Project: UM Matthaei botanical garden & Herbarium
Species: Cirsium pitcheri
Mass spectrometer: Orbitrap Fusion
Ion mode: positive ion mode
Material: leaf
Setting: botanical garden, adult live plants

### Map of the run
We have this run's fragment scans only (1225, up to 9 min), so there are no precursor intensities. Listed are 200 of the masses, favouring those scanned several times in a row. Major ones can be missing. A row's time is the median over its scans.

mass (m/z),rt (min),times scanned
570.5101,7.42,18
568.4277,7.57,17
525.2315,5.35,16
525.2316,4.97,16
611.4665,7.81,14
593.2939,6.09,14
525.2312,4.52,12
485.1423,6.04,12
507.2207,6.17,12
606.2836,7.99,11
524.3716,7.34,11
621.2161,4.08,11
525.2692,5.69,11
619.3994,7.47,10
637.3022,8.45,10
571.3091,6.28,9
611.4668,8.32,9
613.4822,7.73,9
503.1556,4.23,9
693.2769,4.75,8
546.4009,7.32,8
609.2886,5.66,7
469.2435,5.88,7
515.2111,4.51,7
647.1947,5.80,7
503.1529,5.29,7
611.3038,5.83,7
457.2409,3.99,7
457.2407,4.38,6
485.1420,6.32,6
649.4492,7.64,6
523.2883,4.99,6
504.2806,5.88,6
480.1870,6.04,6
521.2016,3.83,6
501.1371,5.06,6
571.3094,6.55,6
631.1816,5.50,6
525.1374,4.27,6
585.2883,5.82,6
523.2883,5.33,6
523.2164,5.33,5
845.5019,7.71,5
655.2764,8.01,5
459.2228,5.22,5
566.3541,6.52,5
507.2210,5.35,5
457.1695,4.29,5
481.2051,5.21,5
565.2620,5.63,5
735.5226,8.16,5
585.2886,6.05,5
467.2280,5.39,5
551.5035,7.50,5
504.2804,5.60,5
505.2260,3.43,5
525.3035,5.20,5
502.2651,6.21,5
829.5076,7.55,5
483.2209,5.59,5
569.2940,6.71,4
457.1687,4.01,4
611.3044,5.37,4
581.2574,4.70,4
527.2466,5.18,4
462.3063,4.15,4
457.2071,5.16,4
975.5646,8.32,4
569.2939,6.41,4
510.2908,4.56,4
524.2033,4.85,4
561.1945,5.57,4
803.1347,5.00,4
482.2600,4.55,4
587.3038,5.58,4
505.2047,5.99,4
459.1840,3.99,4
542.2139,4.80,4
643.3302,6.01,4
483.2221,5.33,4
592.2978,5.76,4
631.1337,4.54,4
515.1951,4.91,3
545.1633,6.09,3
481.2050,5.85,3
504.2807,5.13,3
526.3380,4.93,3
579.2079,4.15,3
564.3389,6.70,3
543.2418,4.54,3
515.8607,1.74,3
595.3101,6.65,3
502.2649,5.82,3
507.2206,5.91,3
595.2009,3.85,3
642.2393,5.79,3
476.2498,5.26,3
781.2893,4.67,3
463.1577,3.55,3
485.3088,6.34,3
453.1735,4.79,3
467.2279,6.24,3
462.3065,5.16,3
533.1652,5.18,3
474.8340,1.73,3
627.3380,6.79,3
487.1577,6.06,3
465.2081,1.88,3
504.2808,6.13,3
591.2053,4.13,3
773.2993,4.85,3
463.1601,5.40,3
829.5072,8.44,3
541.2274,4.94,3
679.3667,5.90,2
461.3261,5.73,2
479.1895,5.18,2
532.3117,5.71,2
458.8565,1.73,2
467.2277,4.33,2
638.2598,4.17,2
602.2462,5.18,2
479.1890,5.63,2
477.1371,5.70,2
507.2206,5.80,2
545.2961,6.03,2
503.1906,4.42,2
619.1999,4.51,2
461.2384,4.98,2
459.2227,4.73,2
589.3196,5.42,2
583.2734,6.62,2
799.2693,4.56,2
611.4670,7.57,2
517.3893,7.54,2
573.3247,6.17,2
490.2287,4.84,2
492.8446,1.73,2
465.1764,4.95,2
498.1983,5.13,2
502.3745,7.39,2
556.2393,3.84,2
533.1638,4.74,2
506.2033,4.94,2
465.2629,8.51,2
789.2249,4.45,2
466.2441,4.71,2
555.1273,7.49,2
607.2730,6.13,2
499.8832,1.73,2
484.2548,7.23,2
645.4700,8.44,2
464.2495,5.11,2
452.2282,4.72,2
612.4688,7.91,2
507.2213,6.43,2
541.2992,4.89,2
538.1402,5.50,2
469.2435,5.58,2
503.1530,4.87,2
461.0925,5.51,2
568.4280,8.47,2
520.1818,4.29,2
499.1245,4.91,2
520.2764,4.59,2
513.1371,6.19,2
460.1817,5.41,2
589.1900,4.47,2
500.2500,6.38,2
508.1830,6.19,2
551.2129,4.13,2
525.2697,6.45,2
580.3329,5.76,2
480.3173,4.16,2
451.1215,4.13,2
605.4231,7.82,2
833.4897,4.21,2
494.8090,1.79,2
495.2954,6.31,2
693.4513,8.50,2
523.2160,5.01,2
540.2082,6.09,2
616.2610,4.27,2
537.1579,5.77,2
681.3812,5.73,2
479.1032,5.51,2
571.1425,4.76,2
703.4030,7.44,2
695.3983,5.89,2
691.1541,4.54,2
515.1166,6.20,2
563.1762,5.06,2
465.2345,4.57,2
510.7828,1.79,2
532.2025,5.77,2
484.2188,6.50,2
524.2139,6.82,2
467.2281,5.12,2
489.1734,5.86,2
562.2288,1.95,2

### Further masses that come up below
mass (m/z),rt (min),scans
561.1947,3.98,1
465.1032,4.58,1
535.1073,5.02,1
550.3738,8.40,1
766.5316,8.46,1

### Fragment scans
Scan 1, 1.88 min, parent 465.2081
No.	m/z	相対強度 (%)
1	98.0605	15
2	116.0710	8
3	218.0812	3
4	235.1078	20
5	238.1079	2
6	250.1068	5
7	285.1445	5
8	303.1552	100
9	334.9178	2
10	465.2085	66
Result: Tentatively COC1=C(NC(CCC(N)=O)COC2OC(CO)C(O)C(O)C2O)CC(O)(CO)CC1=O or a related isomer (C19H32N2O11, [M+H]+).
Peaks:
m/z 98.0605 C5H8NO+
m/z 116.0710 C5H10NO2+
m/z 235.1078 C12H15N2O3+
m/z 250.1068 C13H16NO4+
m/z 285.1445 C13H21N2O5+
m/z 303.1552 C13H23N2O6+
m/z 465.2085 C19H33N2O11+ (precursor)
Structure candidates for C19H32N2O11 [M+H]+, most likely first:
COC1=C(NC(CCC(N)=O)COC2OC(CO)C(O)C(O)C2O)CC(O)(CO)CC1=O, p=0.38
COC1=C(NC(CCC(N)=O)COC2C(CO)OC(O)C(O)C2O)CC(O)(CO)CC1=O, p=0.18
COC1=C(NC(CO)CCC(N)=O)CC(CO)(OC2C(CO)OC(O)C(O)C2O)CC1=O, p=0.03
none of these, p=0.41

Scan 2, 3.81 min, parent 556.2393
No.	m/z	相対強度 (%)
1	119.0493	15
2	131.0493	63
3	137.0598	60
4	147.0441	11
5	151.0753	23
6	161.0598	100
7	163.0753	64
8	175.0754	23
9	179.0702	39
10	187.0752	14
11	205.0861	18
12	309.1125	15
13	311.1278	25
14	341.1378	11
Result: Tentatively COc1cc(C(OC2OC(CO)C(O)C(O)C2O)C(CO)Oc2ccc(C=CCO)cc2OC)ccc1O or a related isomer (C26H34O12, [M+NH4]+).
Peaks:
m/z 119.0493 C8H7O+
m/z 131.0493 C9H7O+
m/z 137.0598 C8H9O2+
m/z 147.0441 C9H7O2+
m/z 151.0753 C9H11O2+
m/z 161.0598 C10H9O2+
m/z 163.0753 C10H11O2+
m/z 175.0754 C11H11O2+
m/z 179.0702 C10H11O3+
m/z 187.0752 C12H11O2+
m/z 205.0861 C12H13O3+

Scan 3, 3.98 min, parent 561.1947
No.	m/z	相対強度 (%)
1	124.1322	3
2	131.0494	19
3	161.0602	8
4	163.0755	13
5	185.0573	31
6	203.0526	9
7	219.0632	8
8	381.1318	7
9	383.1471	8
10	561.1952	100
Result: Tentatively COc1cc(C(O)C(CO)Oc2ccc(C=CCOC3OC(CO)C(O)C(O)C3O)cc2OC)ccc1O or a related isomer (C26H34O12, [M+Na]+).
Peaks:
m/z 131.0494 C9H7O+
m/z 161.0602 C10H9O2+
m/z 163.0755 C10H11O2+
m/z 185.0573 C10H10NaO2+
m/z 203.0526 C6H12NaO6+
m/z 219.0632 C10H12NaO4+
m/z 381.1318 C20H22NaO6+
m/z 383.1471 C20H24NaO6+
m/z 561.1952 C26H34NaO12+ (precursor)
Structure candidates for C26H34O12 [M+Na]+, most likely first:
COc1cc(C(O)C(CO)Oc2ccc(C=CCOC3OC(CO)C(O)C(O)C3O)cc2OC)ccc1O, p=0.14
COc1cc(C(OC2OC(CO)C(O)C(O)C2O)C(CO)Oc2ccc(C=CCO)cc2OC)ccc1O, p=0.05
none of these, p=0.81

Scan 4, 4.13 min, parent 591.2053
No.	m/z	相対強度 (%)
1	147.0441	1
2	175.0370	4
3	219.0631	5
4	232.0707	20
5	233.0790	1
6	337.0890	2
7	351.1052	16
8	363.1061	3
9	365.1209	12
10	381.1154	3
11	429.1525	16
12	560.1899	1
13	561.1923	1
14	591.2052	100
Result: Tentatively Citrusin B, COc1cc(C(O)C(CO)Oc2c(OC)cc(C=CCO)cc2OC)ccc1OC1OC(CO)C(O)C(O)C1O or a related isomer (C27H36O13, [M+Na]+). Class: Lignan glycosides.
Peaks:
m/z 147.0441 C9H7O2+
m/z 175.0370 C8H8NaO3+
m/z 219.0631 C10H12NaO4+
m/z 232.0707 C11H13NaO4+•
m/z 233.0790 C11H14NaO4+
m/z 337.0890 C14H18NaO8+
m/z 351.1052 C15H20NaO8+
m/z 365.1209 C16H22NaO8+
m/z 381.1154 C16H22NaO9+
m/z 429.1525 C21H26NaO8+
m/z 561.1923 C26H34NaO12+
m/z 591.2052 C27H36NaO13+ (precursor)

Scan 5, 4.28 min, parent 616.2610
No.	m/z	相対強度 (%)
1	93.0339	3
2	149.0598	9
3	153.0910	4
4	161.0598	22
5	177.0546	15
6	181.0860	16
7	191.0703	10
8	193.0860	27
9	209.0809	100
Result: Tentatively COc1cc(C=CCO)cc(OC)c1OC(CO)C(O)c1cc(OC)c(OC2OC(CO)C(O)C(O)C2O)c(OC)c1 or a related isomer (C28H38O14, [M+NH4]+). Class: Lignan glycosides.
Peaks:
m/z 149.0598 C9H9O2+
m/z 153.0910 C9H13O2+
m/z 161.0598 C10H9O2+
m/z 177.0546 C10H9O3+
m/z 181.0860 C10H13O3+
m/z 191.0703 C11H11O3+
m/z 193.0860 C11H13O3+
m/z 209.0809 C11H13O4+
Structure candidates for C28H38O14 [M+NH4]+, most likely first:
COc1cc(C=CCO)cc(OC)c1OC(CO)C(O)c1cc(OC)c(OC2OC(CO)C(O)C(O)C2O)c(OC)c1, p=0.11
COc1cc(C(O)C(COC2OC(CO)C(O)C(O)C2O)Oc2c(OC)cc(C=CCO)cc2OC)cc(OC)c1O, p=0.09
COc1cc(C(O)C(CO)Oc2c(OC)cc(C=CCOC3OC(CO)C(O)C(O)C3O)cc2OC)cc(OC)c1O, p=0.04
COc1cc(C(O)C(COC2C(O)OC(CO)C(O)C2O)Oc2c(OC)cc(C=CCO)cc2OC)cc(OC)c1O, p=0.03
none of these, p=0.73

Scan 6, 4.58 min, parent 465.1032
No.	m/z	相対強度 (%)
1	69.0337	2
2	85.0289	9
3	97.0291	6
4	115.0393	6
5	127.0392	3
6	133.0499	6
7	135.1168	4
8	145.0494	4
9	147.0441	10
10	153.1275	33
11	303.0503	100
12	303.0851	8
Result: Level 3: C21H20O12 | [M+H]+ | Hyperoside or isomer | O=c1c(OC2OC(CO)C(O)C(O)C2O)c(-c2ccc(O)c(O)c2)oc2cc(O)cc(O)c12 The isomer Isoquercitroside (O=c1c(OC2OC(C(O)CO)C(O)C2O)c(-c2ccc(O)c(O)c2)oc2cc(O)cc(O)c12) fits about as well. Class: Phenylpropanoids and polyketides / Flavonoids.
Peaks:
m/z 85.0289 C4H5O2+
m/z 97.0291 C5H5O2+
m/z 127.0392 C6H7O3+
m/z 145.0494 C6H9O4+
m/z 303.0503 C15H11O7+

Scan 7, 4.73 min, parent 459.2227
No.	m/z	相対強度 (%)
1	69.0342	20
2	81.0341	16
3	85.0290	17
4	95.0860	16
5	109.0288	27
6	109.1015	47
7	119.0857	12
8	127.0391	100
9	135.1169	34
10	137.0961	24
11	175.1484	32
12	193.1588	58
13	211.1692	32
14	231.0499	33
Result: Tentatively CC1=CC(=O)CC(C)(C)C1CCC(C)OC1OC(COC(=O)CC(=O)O)C(O)C(O)C1O or a related isomer (C22H34O10, [M+H]+). Class: Fatty Acyls.
Peaks:
m/z 69.0342 C4H5O+
m/z 81.0341 C5H5O+
m/z 85.0290 C4H5O2+
m/z 95.0860 C7H11+
m/z 109.0288 C6H5O2+
m/z 109.1015 C8H13+
m/z 119.0857 C9H11+
m/z 127.0391 C6H7O3+
m/z 135.1169 C10H15+
m/z 137.0961 C9H13O+
m/z 175.1484 C13H19+
m/z 193.1588 C13H21O+
m/z 211.1692 C13H23O2+
m/z 231.0499 C9H11O7+

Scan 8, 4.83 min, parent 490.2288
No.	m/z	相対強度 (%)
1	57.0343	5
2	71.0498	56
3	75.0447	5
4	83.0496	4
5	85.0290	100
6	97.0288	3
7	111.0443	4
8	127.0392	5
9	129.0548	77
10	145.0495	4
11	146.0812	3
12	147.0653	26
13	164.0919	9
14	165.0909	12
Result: Tentatively Eugenol rutinoside, C=CCc1ccc(OC2OC(COC3OC(C)C(O)C(O)C3O)C(O)C(O)C2O)c(OC)c1 or a related isomer (C22H32O11, [M+NH4]+).
Peaks:
m/z 57.0343 C3H5O+
m/z 71.0498 C4H7O+
m/z 75.0447 C3H7O2+
m/z 85.0290 C4H5O2+
m/z 111.0443 C6H7O2+
m/z 127.0392 C6H7O3+
m/z 129.0548 C6H9O3+
m/z 145.0495 C6H9O4+
m/z 147.0653 C6H11O4+
m/z 164.0919 C6H14NO4+
m/z 165.0909 C10H13O2+
Structure candidates for C22H32O11 [M+NH4]+, most likely first:
Eugenol rutinoside, C=CCc1ccc(OC2OC(COC3OC(C)C(O)C(O)C3O)C(O)C(O)C2O)c(OC)c1, p=0.35
none of these, p=0.65

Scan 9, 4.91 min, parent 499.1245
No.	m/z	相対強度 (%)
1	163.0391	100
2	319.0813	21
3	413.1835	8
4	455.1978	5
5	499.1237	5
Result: Isochlorogenic acid A, O=C(C=Cc1ccc(O)c(O)c1)OC1CC(O)(C(=O)O)CC(OC(=O)C=Cc2ccc(O)c(O)c2)C1O or a close isomer (C25H24O12, [M+H-H2O]+). Class: Organooxygen compounds.
Peaks:
m/z 163.0391 C9H7O3+
m/z 319.0813 C16H15O7+
m/z 499.1237 C25H23O11+ (precursor)
Structure candidates, most likely first:
Isochlorogenic acid A, O=C(C=Cc1ccc(O)c(O)c1)OC1CC(O)(C(=O)O)CC(OC(=O)C=Cc2ccc(O)c(O)c2)C1O as [M+H-H2O]+, p=0.39
3,4-di-O-caffeoylquinic acid, O=C(C=Cc1ccc(O)c(O)c1)OC1CC(O)(C(=O)O)CC(O)C1OC(=O)C=Cc1ccc(O)c(O)c1 as [M+H-H2O]+, p=0.06
Cynarin, O=C(C=Cc1ccc(O)c(O)c1)OC1CC(OC(=O)C=Cc2ccc(O)c(O)c2)(C(=O)O)CC(O)C1O as [M+H-H2O]+, p=0.06
3,4-Dicaffeoyl-1,5-quinolactone, O=C(C=Cc1ccc(O)c(O)c1)OC1CC2(O)CC(OC2=O)C1OC(=O)C=Cc1ccc(O)c(O)c1 as [M+H]+, p=0.05
none of these, p=0.44

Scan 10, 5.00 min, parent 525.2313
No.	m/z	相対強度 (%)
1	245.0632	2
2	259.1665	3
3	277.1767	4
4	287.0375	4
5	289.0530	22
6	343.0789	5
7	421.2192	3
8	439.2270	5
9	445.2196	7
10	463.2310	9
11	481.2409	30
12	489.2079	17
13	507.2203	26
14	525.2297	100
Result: Ion C24H38NaO11+, likely [M+Na]+ of C24H38O11; structure open.
Peaks:
m/z 245.0632 C8H14NaO7+
m/z 259.1665 C15H24NaO2+
m/z 277.1767 C15H26NaO3+
m/z 287.0375 C9H12NaO9+
m/z 289.0530 C9H14NaO9+
m/z 421.2192 C21H34NaO7+
m/z 445.2196 C23H34NaO7+
m/z 463.2310 C23H36NaO8+
m/z 481.2409 C23H38NaO9+
m/z 507.2203 C24H36NaO10+
m/z 525.2297 C24H38NaO11+ (precursor)

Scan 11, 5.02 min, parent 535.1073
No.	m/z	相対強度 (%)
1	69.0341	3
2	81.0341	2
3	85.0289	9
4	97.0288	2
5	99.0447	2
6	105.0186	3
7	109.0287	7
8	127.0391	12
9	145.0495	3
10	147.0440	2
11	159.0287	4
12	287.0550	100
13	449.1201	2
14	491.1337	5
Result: [M+H]+ of C24H22O14; probably UNII-Y21Y84KXUM, O=C(O)CC(=O)OCC1OC(Oc2c(-c3ccc(O)cc3)oc3cc(O)cc(O)c3c2=O)C(O)C(O)C1O or a near isomer. Class: Flavonoids.
Peaks:
m/z 85.0289 C4H5O2+
m/z 109.0287 C6H5O2+
m/z 127.0391 C6H7O3+
m/z 287.0550 C15H11O6+

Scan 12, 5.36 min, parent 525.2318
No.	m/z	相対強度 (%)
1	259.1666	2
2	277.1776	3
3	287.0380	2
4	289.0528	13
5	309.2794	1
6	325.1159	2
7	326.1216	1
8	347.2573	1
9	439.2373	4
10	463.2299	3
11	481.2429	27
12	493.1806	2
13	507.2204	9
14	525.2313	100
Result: Ion C24H38NaO11+, likely [M+Na]+ of C24H38O11; structure open.
Peaks:
m/z 259.1666 C15H24NaO2+
m/z 277.1776 C15H26NaO3+
m/z 287.0380 C9H12NaO9+
m/z 289.0528 C9H14NaO9+
m/z 463.2299 C23H36NaO8+
m/z 481.2429 C23H38NaO9+
m/z 507.2204 C24H36NaO10+
m/z 525.2313 C24H38NaO11+ (precursor)

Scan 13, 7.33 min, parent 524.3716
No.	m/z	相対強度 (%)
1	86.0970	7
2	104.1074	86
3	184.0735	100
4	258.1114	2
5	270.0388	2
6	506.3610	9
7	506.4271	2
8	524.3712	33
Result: LPC 18:0, C26H54NO7P, [M+H]+; lysophosphatidylcholine by its class-specific fragments.
Peaks:
m/z 86.0970 C5H12N+
m/z 104.1074 C5H14NO+
m/z 184.0735 C5H15NO4P+
m/z 506.3610 C26H53NO6P+
m/z 524.3712 C26H55NO7P+ (precursor)

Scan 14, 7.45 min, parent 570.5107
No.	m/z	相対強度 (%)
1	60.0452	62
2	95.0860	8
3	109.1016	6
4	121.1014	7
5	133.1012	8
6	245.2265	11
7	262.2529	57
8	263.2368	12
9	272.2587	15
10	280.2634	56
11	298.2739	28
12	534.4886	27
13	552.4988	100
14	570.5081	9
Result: Ion C34H68NO5+, likely [M+H]+ of C34H67NO5; structure open.
Peaks:
m/z 60.0452 C2H6NO+
m/z 95.0860 C7H11+
m/z 109.1016 C8H13+
m/z 121.1014 C9H13+
m/z 133.1012 C10H13+
m/z 245.2265 C18H29+
m/z 262.2529 C18H32N+
m/z 263.2368 C18H31O+
m/z 272.2587 C16H34NO2+
m/z 280.2634 C18H34NO+
m/z 298.2739 C18H36NO2+
m/z 534.4886 C34H64NO3+
m/z 552.4988 C34H66NO4+
m/z 570.5081 C34H68NO5+ (precursor)

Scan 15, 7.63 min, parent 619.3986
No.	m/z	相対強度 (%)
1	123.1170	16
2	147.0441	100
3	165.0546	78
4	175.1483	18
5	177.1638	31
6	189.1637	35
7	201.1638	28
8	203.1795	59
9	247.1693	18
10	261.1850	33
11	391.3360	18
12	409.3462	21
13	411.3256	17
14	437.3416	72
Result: Tentatively 3-O-cis-Coumaroylmaslinic acid, CC1(C)CCC2(C(=O)O)CCC3(C)C(=CCC4C5(C)CC(O)C(OC(=O)C=Cc6ccc(O)cc6)C(C)(C)C5CCC43C)C2C1 or a related isomer (C39H54O6, [M+H]+).
Peaks:
m/z 123.1170 C9H15+
m/z 147.0441 C9H7O2+
m/z 165.0546 C9H9O3+
m/z 175.1483 C13H19+
m/z 177.1638 C13H21+
m/z 189.1637 C14H21+
m/z 201.1638 C15H21+
m/z 203.1795 C15H23+
m/z 247.1693 C16H23O2+
m/z 261.1850 C17H25O2+
m/z 391.3360 C29H43+
m/z 409.3462 C29H45O+
m/z 411.3256 C28H43O2+
m/z 437.3416 C30H45O2+
Structure candidates for C39H54O6 [M+H]+, most likely first:
3-O-cis-Coumaroylmaslinic acid, CC1(C)CCC2(C(=O)O)CCC3(C)C(=CCC4C5(C)CC(O)C(OC(=O)C=Cc6ccc(O)cc6)C(C)(C)C5CCC43C)C2C1, p=0.17
CC1CCC2(C(=O)O)CCC3(C)C(=CCC4C5(C)CC(O)C(OC(=O)C=Cc6ccc(O)cc6)C(C)(C)C5CCC43C)C2C1C, p=0.09
none of these, p=0.74

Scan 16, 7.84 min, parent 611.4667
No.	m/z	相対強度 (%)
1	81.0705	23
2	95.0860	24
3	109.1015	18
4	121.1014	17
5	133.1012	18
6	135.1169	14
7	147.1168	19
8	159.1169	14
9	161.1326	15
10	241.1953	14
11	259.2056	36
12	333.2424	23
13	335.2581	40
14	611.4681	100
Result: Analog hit: DG 36:6 | [M+H]+ | delta -2.0157 | -H2. That gives C39H62O5 ([M+H]+). Probably two fewer hydrogens (one more ring or double bond); the site is not known. The scaffold is a hypothesis.
Peaks:
m/z 81.0705 C6H9+
m/z 95.0860 C7H11+
m/z 109.1015 C8H13+
m/z 121.1014 C9H13+
m/z 133.1012 C10H13+
m/z 135.1169 C10H15+
m/z 147.1168 C11H15+
m/z 159.1169 C12H15+
m/z 161.1326 C12H17+
m/z 259.2056 C18H27O+
m/z 333.2424 C21H33O3+
m/z 335.2581 C21H35O3+
m/z 611.4681 C39H63O5+ (precursor)

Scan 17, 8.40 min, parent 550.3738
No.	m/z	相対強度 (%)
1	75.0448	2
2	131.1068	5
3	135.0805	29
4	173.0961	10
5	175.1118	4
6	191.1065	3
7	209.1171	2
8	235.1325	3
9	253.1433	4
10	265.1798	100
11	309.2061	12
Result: [M+NH4]+ of C31H48O7; best candidate, uncertain: CCCCOCCOCC(O)COc1ccc(C(C)(C)c2ccc(OCC(O)COCCCC)cc2)cc1. Class: Benzene and substituted derivatives.
Peaks:
m/z 131.1068 C7H15O2+
m/z 135.0805 C9H11O+
m/z 173.0961 C12H13O+
m/z 265.1798 C16H25O3+
m/z 309.2061 C18H29O4+
Structure candidates for C31H48O7 [M+NH4]+, most likely first:
CCCCOCCOCC(O)COc1ccc(C(C)(C)c2ccc(OCC(O)COCCCC)cc2)cc1, p=0.65
CC(C)COCCOCC(O)COc1ccc(C(C)(C)c2ccc(OCC(O)COCC(C)C)cc2)cc1 (in silico), p=0.03
none of these, p=0.32

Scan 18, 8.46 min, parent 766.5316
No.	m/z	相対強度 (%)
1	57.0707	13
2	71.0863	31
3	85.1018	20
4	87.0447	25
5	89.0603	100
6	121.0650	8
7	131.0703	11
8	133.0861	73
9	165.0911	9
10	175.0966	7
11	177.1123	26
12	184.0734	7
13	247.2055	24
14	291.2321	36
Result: Tentatively CCCCCCCCCc1ccc(OCCOCCOCCOCCOCCOCCOCCOCCOCCOCCOCCOCCO)cc1 or a related isomer (C39H72O13, [M+NH4]+).
Peaks:
m/z 57.0707 C4H9+
m/z 71.0863 C5H11+
m/z 85.1018 C6H13+
m/z 87.0447 C4H7O2+
m/z 89.0603 C4H9O2+
m/z 121.0650 C8H9O+
m/z 131.0703 C6H11O3+
m/z 133.0861 C6H13O3+
m/z 165.0911 C10H13O2+
m/z 175.0966 C8H15O4+
m/z 177.1123 C8H17O4+
m/z 247.2055 C17H27O+
m/z 291.2321 C19H31O2+
Structure candidates for C39H72O13 [M+NH4]+, most likely first:
CCCCCCCCCc1ccc(OCCOCCOCCOCCOCCOCCOCCOCCOCCOCCOCCOCCO)cc1, p=0.33
CCCCCCC(C)(C)c1ccc(OCCOCCOCCOCCOCCOCCOCCOCCOCCOCCOCCOCCO)cc1, p=0.04
none of these, p=0.63

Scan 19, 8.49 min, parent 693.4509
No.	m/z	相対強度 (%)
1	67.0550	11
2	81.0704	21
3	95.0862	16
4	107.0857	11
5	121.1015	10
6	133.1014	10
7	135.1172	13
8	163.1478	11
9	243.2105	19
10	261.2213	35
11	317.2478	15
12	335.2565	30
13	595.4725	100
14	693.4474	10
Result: Tentatively the lipid PA 36:6 (C39H65O8P, [M+H]+). This scan alone may not settle the call.
Peaks:
m/z 67.0550 C5H7+
m/z 81.0704 C6H9+
m/z 95.0862 C7H11+
m/z 107.0857 C8H11+
m/z 121.1015 C9H13+
m/z 133.1014 C10H13+
m/z 135.1172 C10H15+
m/z 163.1478 C12H19+
m/z 243.2105 C18H27+
m/z 261.2213 C18H29O+
m/z 317.2478 C21H33O2+
m/z 595.4725 C39H63O4+
m/z 693.4474 C39H66O8P+ (precursor)

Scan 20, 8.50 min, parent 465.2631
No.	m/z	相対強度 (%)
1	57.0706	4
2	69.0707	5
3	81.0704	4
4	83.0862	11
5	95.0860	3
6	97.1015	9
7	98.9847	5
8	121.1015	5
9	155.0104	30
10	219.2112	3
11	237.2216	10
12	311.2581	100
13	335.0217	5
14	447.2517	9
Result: Tentatively the lipid LPG 16:1 (C22H43O9P, [M+H-H2O]+).
Peaks:
m/z 69.0707 C5H9+
m/z 83.0862 C6H11+
m/z 97.1015 C7H13+
m/z 98.9847 H4O4P+
m/z 121.1015 C9H13+
m/z 155.0104 C3H8O5P+
m/z 237.2216 C16H29O+
m/z 311.2581 C19H35O3+
m/z 447.2517 C22H40O7P+

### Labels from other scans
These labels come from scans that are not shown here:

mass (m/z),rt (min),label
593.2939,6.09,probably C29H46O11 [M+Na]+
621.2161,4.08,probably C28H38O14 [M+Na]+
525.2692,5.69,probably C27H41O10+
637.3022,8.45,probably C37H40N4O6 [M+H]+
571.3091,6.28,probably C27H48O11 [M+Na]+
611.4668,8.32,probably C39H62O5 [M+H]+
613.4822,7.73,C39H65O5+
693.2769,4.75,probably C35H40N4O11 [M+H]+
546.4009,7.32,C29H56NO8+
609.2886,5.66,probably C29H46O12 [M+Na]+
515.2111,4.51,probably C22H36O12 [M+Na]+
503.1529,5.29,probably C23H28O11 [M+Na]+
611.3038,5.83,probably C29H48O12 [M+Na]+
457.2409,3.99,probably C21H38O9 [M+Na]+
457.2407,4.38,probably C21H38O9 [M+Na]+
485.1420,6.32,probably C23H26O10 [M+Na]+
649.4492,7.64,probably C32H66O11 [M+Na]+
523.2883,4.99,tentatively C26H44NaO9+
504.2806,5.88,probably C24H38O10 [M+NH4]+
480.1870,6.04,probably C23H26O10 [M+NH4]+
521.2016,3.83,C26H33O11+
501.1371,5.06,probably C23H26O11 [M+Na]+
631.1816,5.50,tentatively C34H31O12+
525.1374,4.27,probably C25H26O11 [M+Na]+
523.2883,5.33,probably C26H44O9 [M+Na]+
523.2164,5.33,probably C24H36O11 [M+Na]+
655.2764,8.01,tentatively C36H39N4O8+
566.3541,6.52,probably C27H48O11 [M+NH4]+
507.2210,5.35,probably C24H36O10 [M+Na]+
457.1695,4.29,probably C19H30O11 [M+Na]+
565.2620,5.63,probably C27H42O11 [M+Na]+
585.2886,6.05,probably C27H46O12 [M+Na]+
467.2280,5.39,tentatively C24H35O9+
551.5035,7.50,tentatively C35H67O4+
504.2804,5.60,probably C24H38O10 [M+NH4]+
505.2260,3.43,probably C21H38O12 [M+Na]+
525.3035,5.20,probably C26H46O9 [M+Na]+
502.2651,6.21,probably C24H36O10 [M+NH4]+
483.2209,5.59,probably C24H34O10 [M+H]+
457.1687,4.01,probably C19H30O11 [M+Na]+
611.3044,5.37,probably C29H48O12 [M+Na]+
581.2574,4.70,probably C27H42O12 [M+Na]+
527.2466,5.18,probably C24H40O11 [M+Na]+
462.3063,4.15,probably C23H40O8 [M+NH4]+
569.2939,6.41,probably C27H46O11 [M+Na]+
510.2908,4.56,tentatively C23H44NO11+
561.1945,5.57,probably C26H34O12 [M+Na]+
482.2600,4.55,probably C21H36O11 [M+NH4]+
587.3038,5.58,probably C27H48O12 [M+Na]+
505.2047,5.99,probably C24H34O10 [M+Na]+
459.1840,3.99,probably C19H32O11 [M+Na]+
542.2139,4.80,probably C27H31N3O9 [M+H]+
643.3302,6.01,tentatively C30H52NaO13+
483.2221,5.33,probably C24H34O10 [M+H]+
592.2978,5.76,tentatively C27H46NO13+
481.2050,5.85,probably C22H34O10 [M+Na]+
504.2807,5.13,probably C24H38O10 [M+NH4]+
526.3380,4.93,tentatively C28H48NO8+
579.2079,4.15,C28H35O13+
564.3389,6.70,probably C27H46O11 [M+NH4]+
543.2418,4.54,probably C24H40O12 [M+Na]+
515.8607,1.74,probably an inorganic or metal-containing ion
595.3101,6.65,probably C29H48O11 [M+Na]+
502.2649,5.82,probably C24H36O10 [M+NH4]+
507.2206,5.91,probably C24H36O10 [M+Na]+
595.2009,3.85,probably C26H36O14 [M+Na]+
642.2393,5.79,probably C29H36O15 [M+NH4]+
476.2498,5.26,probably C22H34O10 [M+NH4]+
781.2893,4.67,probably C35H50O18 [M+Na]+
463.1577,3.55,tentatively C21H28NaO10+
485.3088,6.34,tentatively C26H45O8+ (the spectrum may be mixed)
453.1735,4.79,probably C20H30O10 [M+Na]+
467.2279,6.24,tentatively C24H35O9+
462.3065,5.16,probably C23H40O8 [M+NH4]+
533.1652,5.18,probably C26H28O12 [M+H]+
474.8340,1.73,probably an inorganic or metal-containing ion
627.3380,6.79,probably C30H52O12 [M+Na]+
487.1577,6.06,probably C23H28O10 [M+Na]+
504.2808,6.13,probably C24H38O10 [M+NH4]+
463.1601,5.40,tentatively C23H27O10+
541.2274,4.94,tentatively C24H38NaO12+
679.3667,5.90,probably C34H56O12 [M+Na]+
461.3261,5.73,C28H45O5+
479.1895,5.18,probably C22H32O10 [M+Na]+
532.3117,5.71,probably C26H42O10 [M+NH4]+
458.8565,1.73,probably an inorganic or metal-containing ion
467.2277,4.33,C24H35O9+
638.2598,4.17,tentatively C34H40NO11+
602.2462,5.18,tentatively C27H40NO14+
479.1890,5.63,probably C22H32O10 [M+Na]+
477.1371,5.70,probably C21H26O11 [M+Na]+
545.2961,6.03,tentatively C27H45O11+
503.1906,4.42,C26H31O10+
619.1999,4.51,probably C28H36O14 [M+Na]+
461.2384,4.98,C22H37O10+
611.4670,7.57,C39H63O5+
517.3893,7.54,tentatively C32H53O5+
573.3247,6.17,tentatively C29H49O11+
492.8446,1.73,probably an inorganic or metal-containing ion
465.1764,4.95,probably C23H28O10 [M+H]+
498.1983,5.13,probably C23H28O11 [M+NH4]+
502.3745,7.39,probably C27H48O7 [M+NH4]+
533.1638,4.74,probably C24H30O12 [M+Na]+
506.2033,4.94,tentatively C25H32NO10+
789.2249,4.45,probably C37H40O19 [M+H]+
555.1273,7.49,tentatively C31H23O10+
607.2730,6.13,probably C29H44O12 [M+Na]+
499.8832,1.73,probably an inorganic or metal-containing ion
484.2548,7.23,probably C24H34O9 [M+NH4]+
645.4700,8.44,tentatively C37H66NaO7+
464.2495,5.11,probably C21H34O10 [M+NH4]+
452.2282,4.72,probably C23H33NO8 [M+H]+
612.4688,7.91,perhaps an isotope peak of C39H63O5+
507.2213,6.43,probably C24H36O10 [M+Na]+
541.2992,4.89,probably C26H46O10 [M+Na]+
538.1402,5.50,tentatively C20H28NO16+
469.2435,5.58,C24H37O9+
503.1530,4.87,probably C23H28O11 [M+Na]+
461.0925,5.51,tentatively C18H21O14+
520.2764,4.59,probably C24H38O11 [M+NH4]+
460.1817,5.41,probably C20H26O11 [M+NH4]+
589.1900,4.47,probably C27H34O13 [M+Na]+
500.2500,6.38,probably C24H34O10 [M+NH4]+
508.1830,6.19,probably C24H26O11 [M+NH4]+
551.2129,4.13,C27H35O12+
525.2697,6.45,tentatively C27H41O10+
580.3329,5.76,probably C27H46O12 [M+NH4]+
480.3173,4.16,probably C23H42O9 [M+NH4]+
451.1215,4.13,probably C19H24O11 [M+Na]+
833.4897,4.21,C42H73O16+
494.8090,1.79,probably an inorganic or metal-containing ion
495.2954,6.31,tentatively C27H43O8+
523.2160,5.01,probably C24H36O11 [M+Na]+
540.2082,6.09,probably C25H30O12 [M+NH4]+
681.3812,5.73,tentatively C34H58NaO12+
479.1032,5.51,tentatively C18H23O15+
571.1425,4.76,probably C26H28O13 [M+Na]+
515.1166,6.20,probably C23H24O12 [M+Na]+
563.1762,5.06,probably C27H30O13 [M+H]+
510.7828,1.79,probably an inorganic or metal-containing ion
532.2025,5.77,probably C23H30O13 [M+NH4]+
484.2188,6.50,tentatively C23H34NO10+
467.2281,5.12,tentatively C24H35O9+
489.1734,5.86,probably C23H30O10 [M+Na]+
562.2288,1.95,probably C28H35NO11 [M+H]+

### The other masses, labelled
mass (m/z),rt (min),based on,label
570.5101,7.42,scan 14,probably C34H67NO5 [M+H]+
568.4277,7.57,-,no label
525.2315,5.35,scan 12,probably C24H38O11 [M+Na]+
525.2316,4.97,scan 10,probably C24H38O11 [M+Na]+
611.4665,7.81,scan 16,probably C39H62O5 [M+H]+
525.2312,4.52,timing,probably [M+Na]+ of the molecule that gives 520.2764 (C24H38O11)
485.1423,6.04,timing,probably [M+Na]+ of the molecule that gives 480.1870 (C23H26O10)
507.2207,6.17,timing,probably [M+Na]+ of the molecule that gives 502.2651 (C24H36O10)
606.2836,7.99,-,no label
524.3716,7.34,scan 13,"LPC 18:0, C26H54NO7P [M+H]+"
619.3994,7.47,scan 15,"tentatively 3-O-cis-Coumaroylmaslinic acid or an isomer, C39H54O6 [M+H]+"
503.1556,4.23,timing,probably [M+H]+ of the molecule that gives 525.1374 (C25H26O11)
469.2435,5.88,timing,probably [M+H-H2O]+ of the molecule that gives 504.2806 (C24H38O10)
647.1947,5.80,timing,probably [M+Na]+ of the molecule that gives 642.2393 (C29H36O15)
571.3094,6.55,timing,probably [M+Na]+ of the molecule that gives 566.3541 (C27H48O11)
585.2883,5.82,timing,probably [M+Na]+ of the molecule that gives 580.3329 (C27H46O12)
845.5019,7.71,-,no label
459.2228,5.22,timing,probably [M+H]+ of the molecule that gives 476.2498 (C22H34O10)
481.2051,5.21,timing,probably [M+Na]+ of the molecule that gives 476.2498 (C22H34O10)
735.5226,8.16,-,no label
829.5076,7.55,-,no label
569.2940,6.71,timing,probably [M+Na]+ of the molecule that gives 564.3389 (C27H46O11)
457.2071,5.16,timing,probably [M+H]+ of the molecule that gives 479.1895 (C22H32O10)
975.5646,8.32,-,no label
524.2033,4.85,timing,probably [M+H-H2O]+ of the molecule that gives 542.2139 (C27H31N3O9)
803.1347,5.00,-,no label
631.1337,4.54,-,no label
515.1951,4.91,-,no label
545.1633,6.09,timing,probably [M+Na]+ of the molecule that gives 540.2082 (C25H30O12)
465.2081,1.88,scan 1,"tentatively COC1=C(NC(CCC(N)=O)COC2OC(CO)C(O)C(O)C2O)CC(O)(CO)CC1=O or an isomer, C19H32N2O11 [M+H]+"
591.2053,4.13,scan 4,"tentatively Citrusin B or an isomer, C27H36O13 [M+Na]+"
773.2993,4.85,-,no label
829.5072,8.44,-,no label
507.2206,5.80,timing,probably [M+Na]+ of the molecule that gives 502.2649 (C24H36O10)
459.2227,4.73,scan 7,"tentatively CC1=CC(=O)CC(C)(C)C1CCC(C)OC1OC(COC(=O)CC(=O)O)C(O)C(O)C1O or an isomer, C22H34O10 [M+H]+"
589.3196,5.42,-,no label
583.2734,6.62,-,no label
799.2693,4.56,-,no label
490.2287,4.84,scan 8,"tentatively Eugenol rutinoside or an isomer, C22H32O11 [M+NH4]+"
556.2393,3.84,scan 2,"tentatively COc1cc(C(OC2OC(CO)C(O)C(O)C2O)C(CO)Oc2ccc(C=CCO)cc2OC)ccc1O or an isomer, C26H34O12 [M+NH4]+"
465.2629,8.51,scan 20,"tentatively LPG 16:1, C22H43O9P [M+H-H2O]+"
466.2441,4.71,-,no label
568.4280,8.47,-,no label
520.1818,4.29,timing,probably [M+NH4]+ of the molecule that gives 525.1374 (C25H26O11)
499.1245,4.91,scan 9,"Isochlorogenic acid A or an isomer, C25H24O12 [M+H-H2O]+"
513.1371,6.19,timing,probably [M+Na]+ of the molecule that gives 508.1830 (C24H26O11)
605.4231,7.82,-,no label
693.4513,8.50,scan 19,"tentatively PA 36:6, C39H65O8P [M+H]+"
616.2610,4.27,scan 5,"tentatively COc1cc(C=CCO)cc(OC)c1OC(CO)C(O)c1cc(OC)c(OC2OC(CO)C(O)C(O)C2O)c(OC)c1 or an isomer, C28H38O14 [M+NH4]+"
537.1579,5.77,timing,probably [M+Na]+ of the molecule that gives 532.2025 (C23H30O13)
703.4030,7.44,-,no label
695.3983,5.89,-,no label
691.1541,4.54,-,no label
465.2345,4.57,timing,probably [M+H]+ of the molecule that gives 482.2600 (C21H36O11)
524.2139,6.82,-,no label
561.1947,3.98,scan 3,"tentatively COc1cc(C(O)C(CO)Oc2ccc(C=CCOC3OC(CO)C(O)C(O)C3O)cc2OC)ccc1O or an isomer, C26H34O12 [M+Na]+"
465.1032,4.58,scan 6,"tentatively Hyperoside or an isomer, C21H20O12 [M+H]+"
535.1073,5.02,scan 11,"likely UNII-Y21Y84KXUM or an isomer, C24H22O14 [M+H]+"
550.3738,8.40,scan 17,"tentatively CCCCOCCOCC(O)COc1ccc(C(C)(C)c2ccc(OCC(O)COCCCC)cc2)cc1, C31H48O7 [M+NH4]+, usually a lab contaminant"
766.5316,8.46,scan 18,"tentatively CCCCCCCCCc1ccc(OCCOCCOCCOCCOCCOCCOCCOCCOCCOCCOCCOCCO)cc1 or an isomer, C39H72O13 [M+NH4]+, usually a lab contaminant"

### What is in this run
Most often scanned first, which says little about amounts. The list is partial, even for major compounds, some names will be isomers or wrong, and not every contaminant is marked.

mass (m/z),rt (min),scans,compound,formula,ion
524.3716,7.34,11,LPC 18:0,C26H54NO7P,[M+H]+
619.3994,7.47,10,tentatively 3-O-cis-Coumaroylmaslinic acid or an isomer,C39H54O6,[M+H]+
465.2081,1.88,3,tentatively COC1=C(NC(CCC(N)=O)COC2OC(CO)C(O)C(O)C2O)CC(O)(CO)CC1=O or an isomer,C19H32N2O11,[M+H]+
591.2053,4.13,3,tentatively Citrusin B or an isomer,C27H36O13,[M+Na]+
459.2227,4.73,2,tentatively CC1=CC(=O)CC(C)(C)C1CCC(C)OC1OC(COC(=O)CC(=O)O)C(O)C(O)C1O or an isomer,C22H34O10,[M+H]+
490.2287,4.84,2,tentatively Eugenol rutinoside or an isomer,C22H32O11,[M+NH4]+
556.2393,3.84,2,tentatively COc1cc(C(OC2OC(CO)C(O)C(O)C2O)C(CO)Oc2ccc(C=CCO)cc2OC)ccc1O or an isomer,C26H34O12,[M+NH4]+
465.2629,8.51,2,tentatively LPG 16:1,C22H43O9P,[M+H-H2O]+
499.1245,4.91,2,Isochlorogenic acid A or an isomer,C25H24O12,[M+H-H2O]+
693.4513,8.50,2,tentatively PA 36:6,C39H65O8P,[M+H]+
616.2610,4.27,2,tentatively COc1cc(C=CCO)cc(OC)c1OC(CO)C(O)c1cc(OC)c(OC2OC(CO)C(O)C(O)C2O)c(OC)c1 or an isomer,C28H38O14,[M+NH4]+
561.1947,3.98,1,tentatively COc1cc(C(O)C(CO)Oc2ccc(C=CCOC3OC(CO)C(O)C(O)C3O)cc2OC)ccc1O or an isomer,C26H34O12,[M+Na]+
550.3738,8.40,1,"tentatively CCCCOCCOCC(O)COc1ccc(C(C)(C)c2ccc(OCC(O)COCCCC)cc2)cc1, usually a lab contaminant",C31H48O7,[M+NH4]+
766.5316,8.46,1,"tentatively CCCCCCCCCc1ccc(OCCOCCOCCOCCOCCOCCOCCOCCOCCOCCOCCOCCO)cc1 or an isomer, usually a lab contaminant",C39H72O13,[M+NH4]+
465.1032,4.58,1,tentatively Hyperoside or an isomer,C21H20O12,[M+H]+
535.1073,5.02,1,likely UNII-Y21Y84KXUM or an isomer,C24H22O14,[M+H]+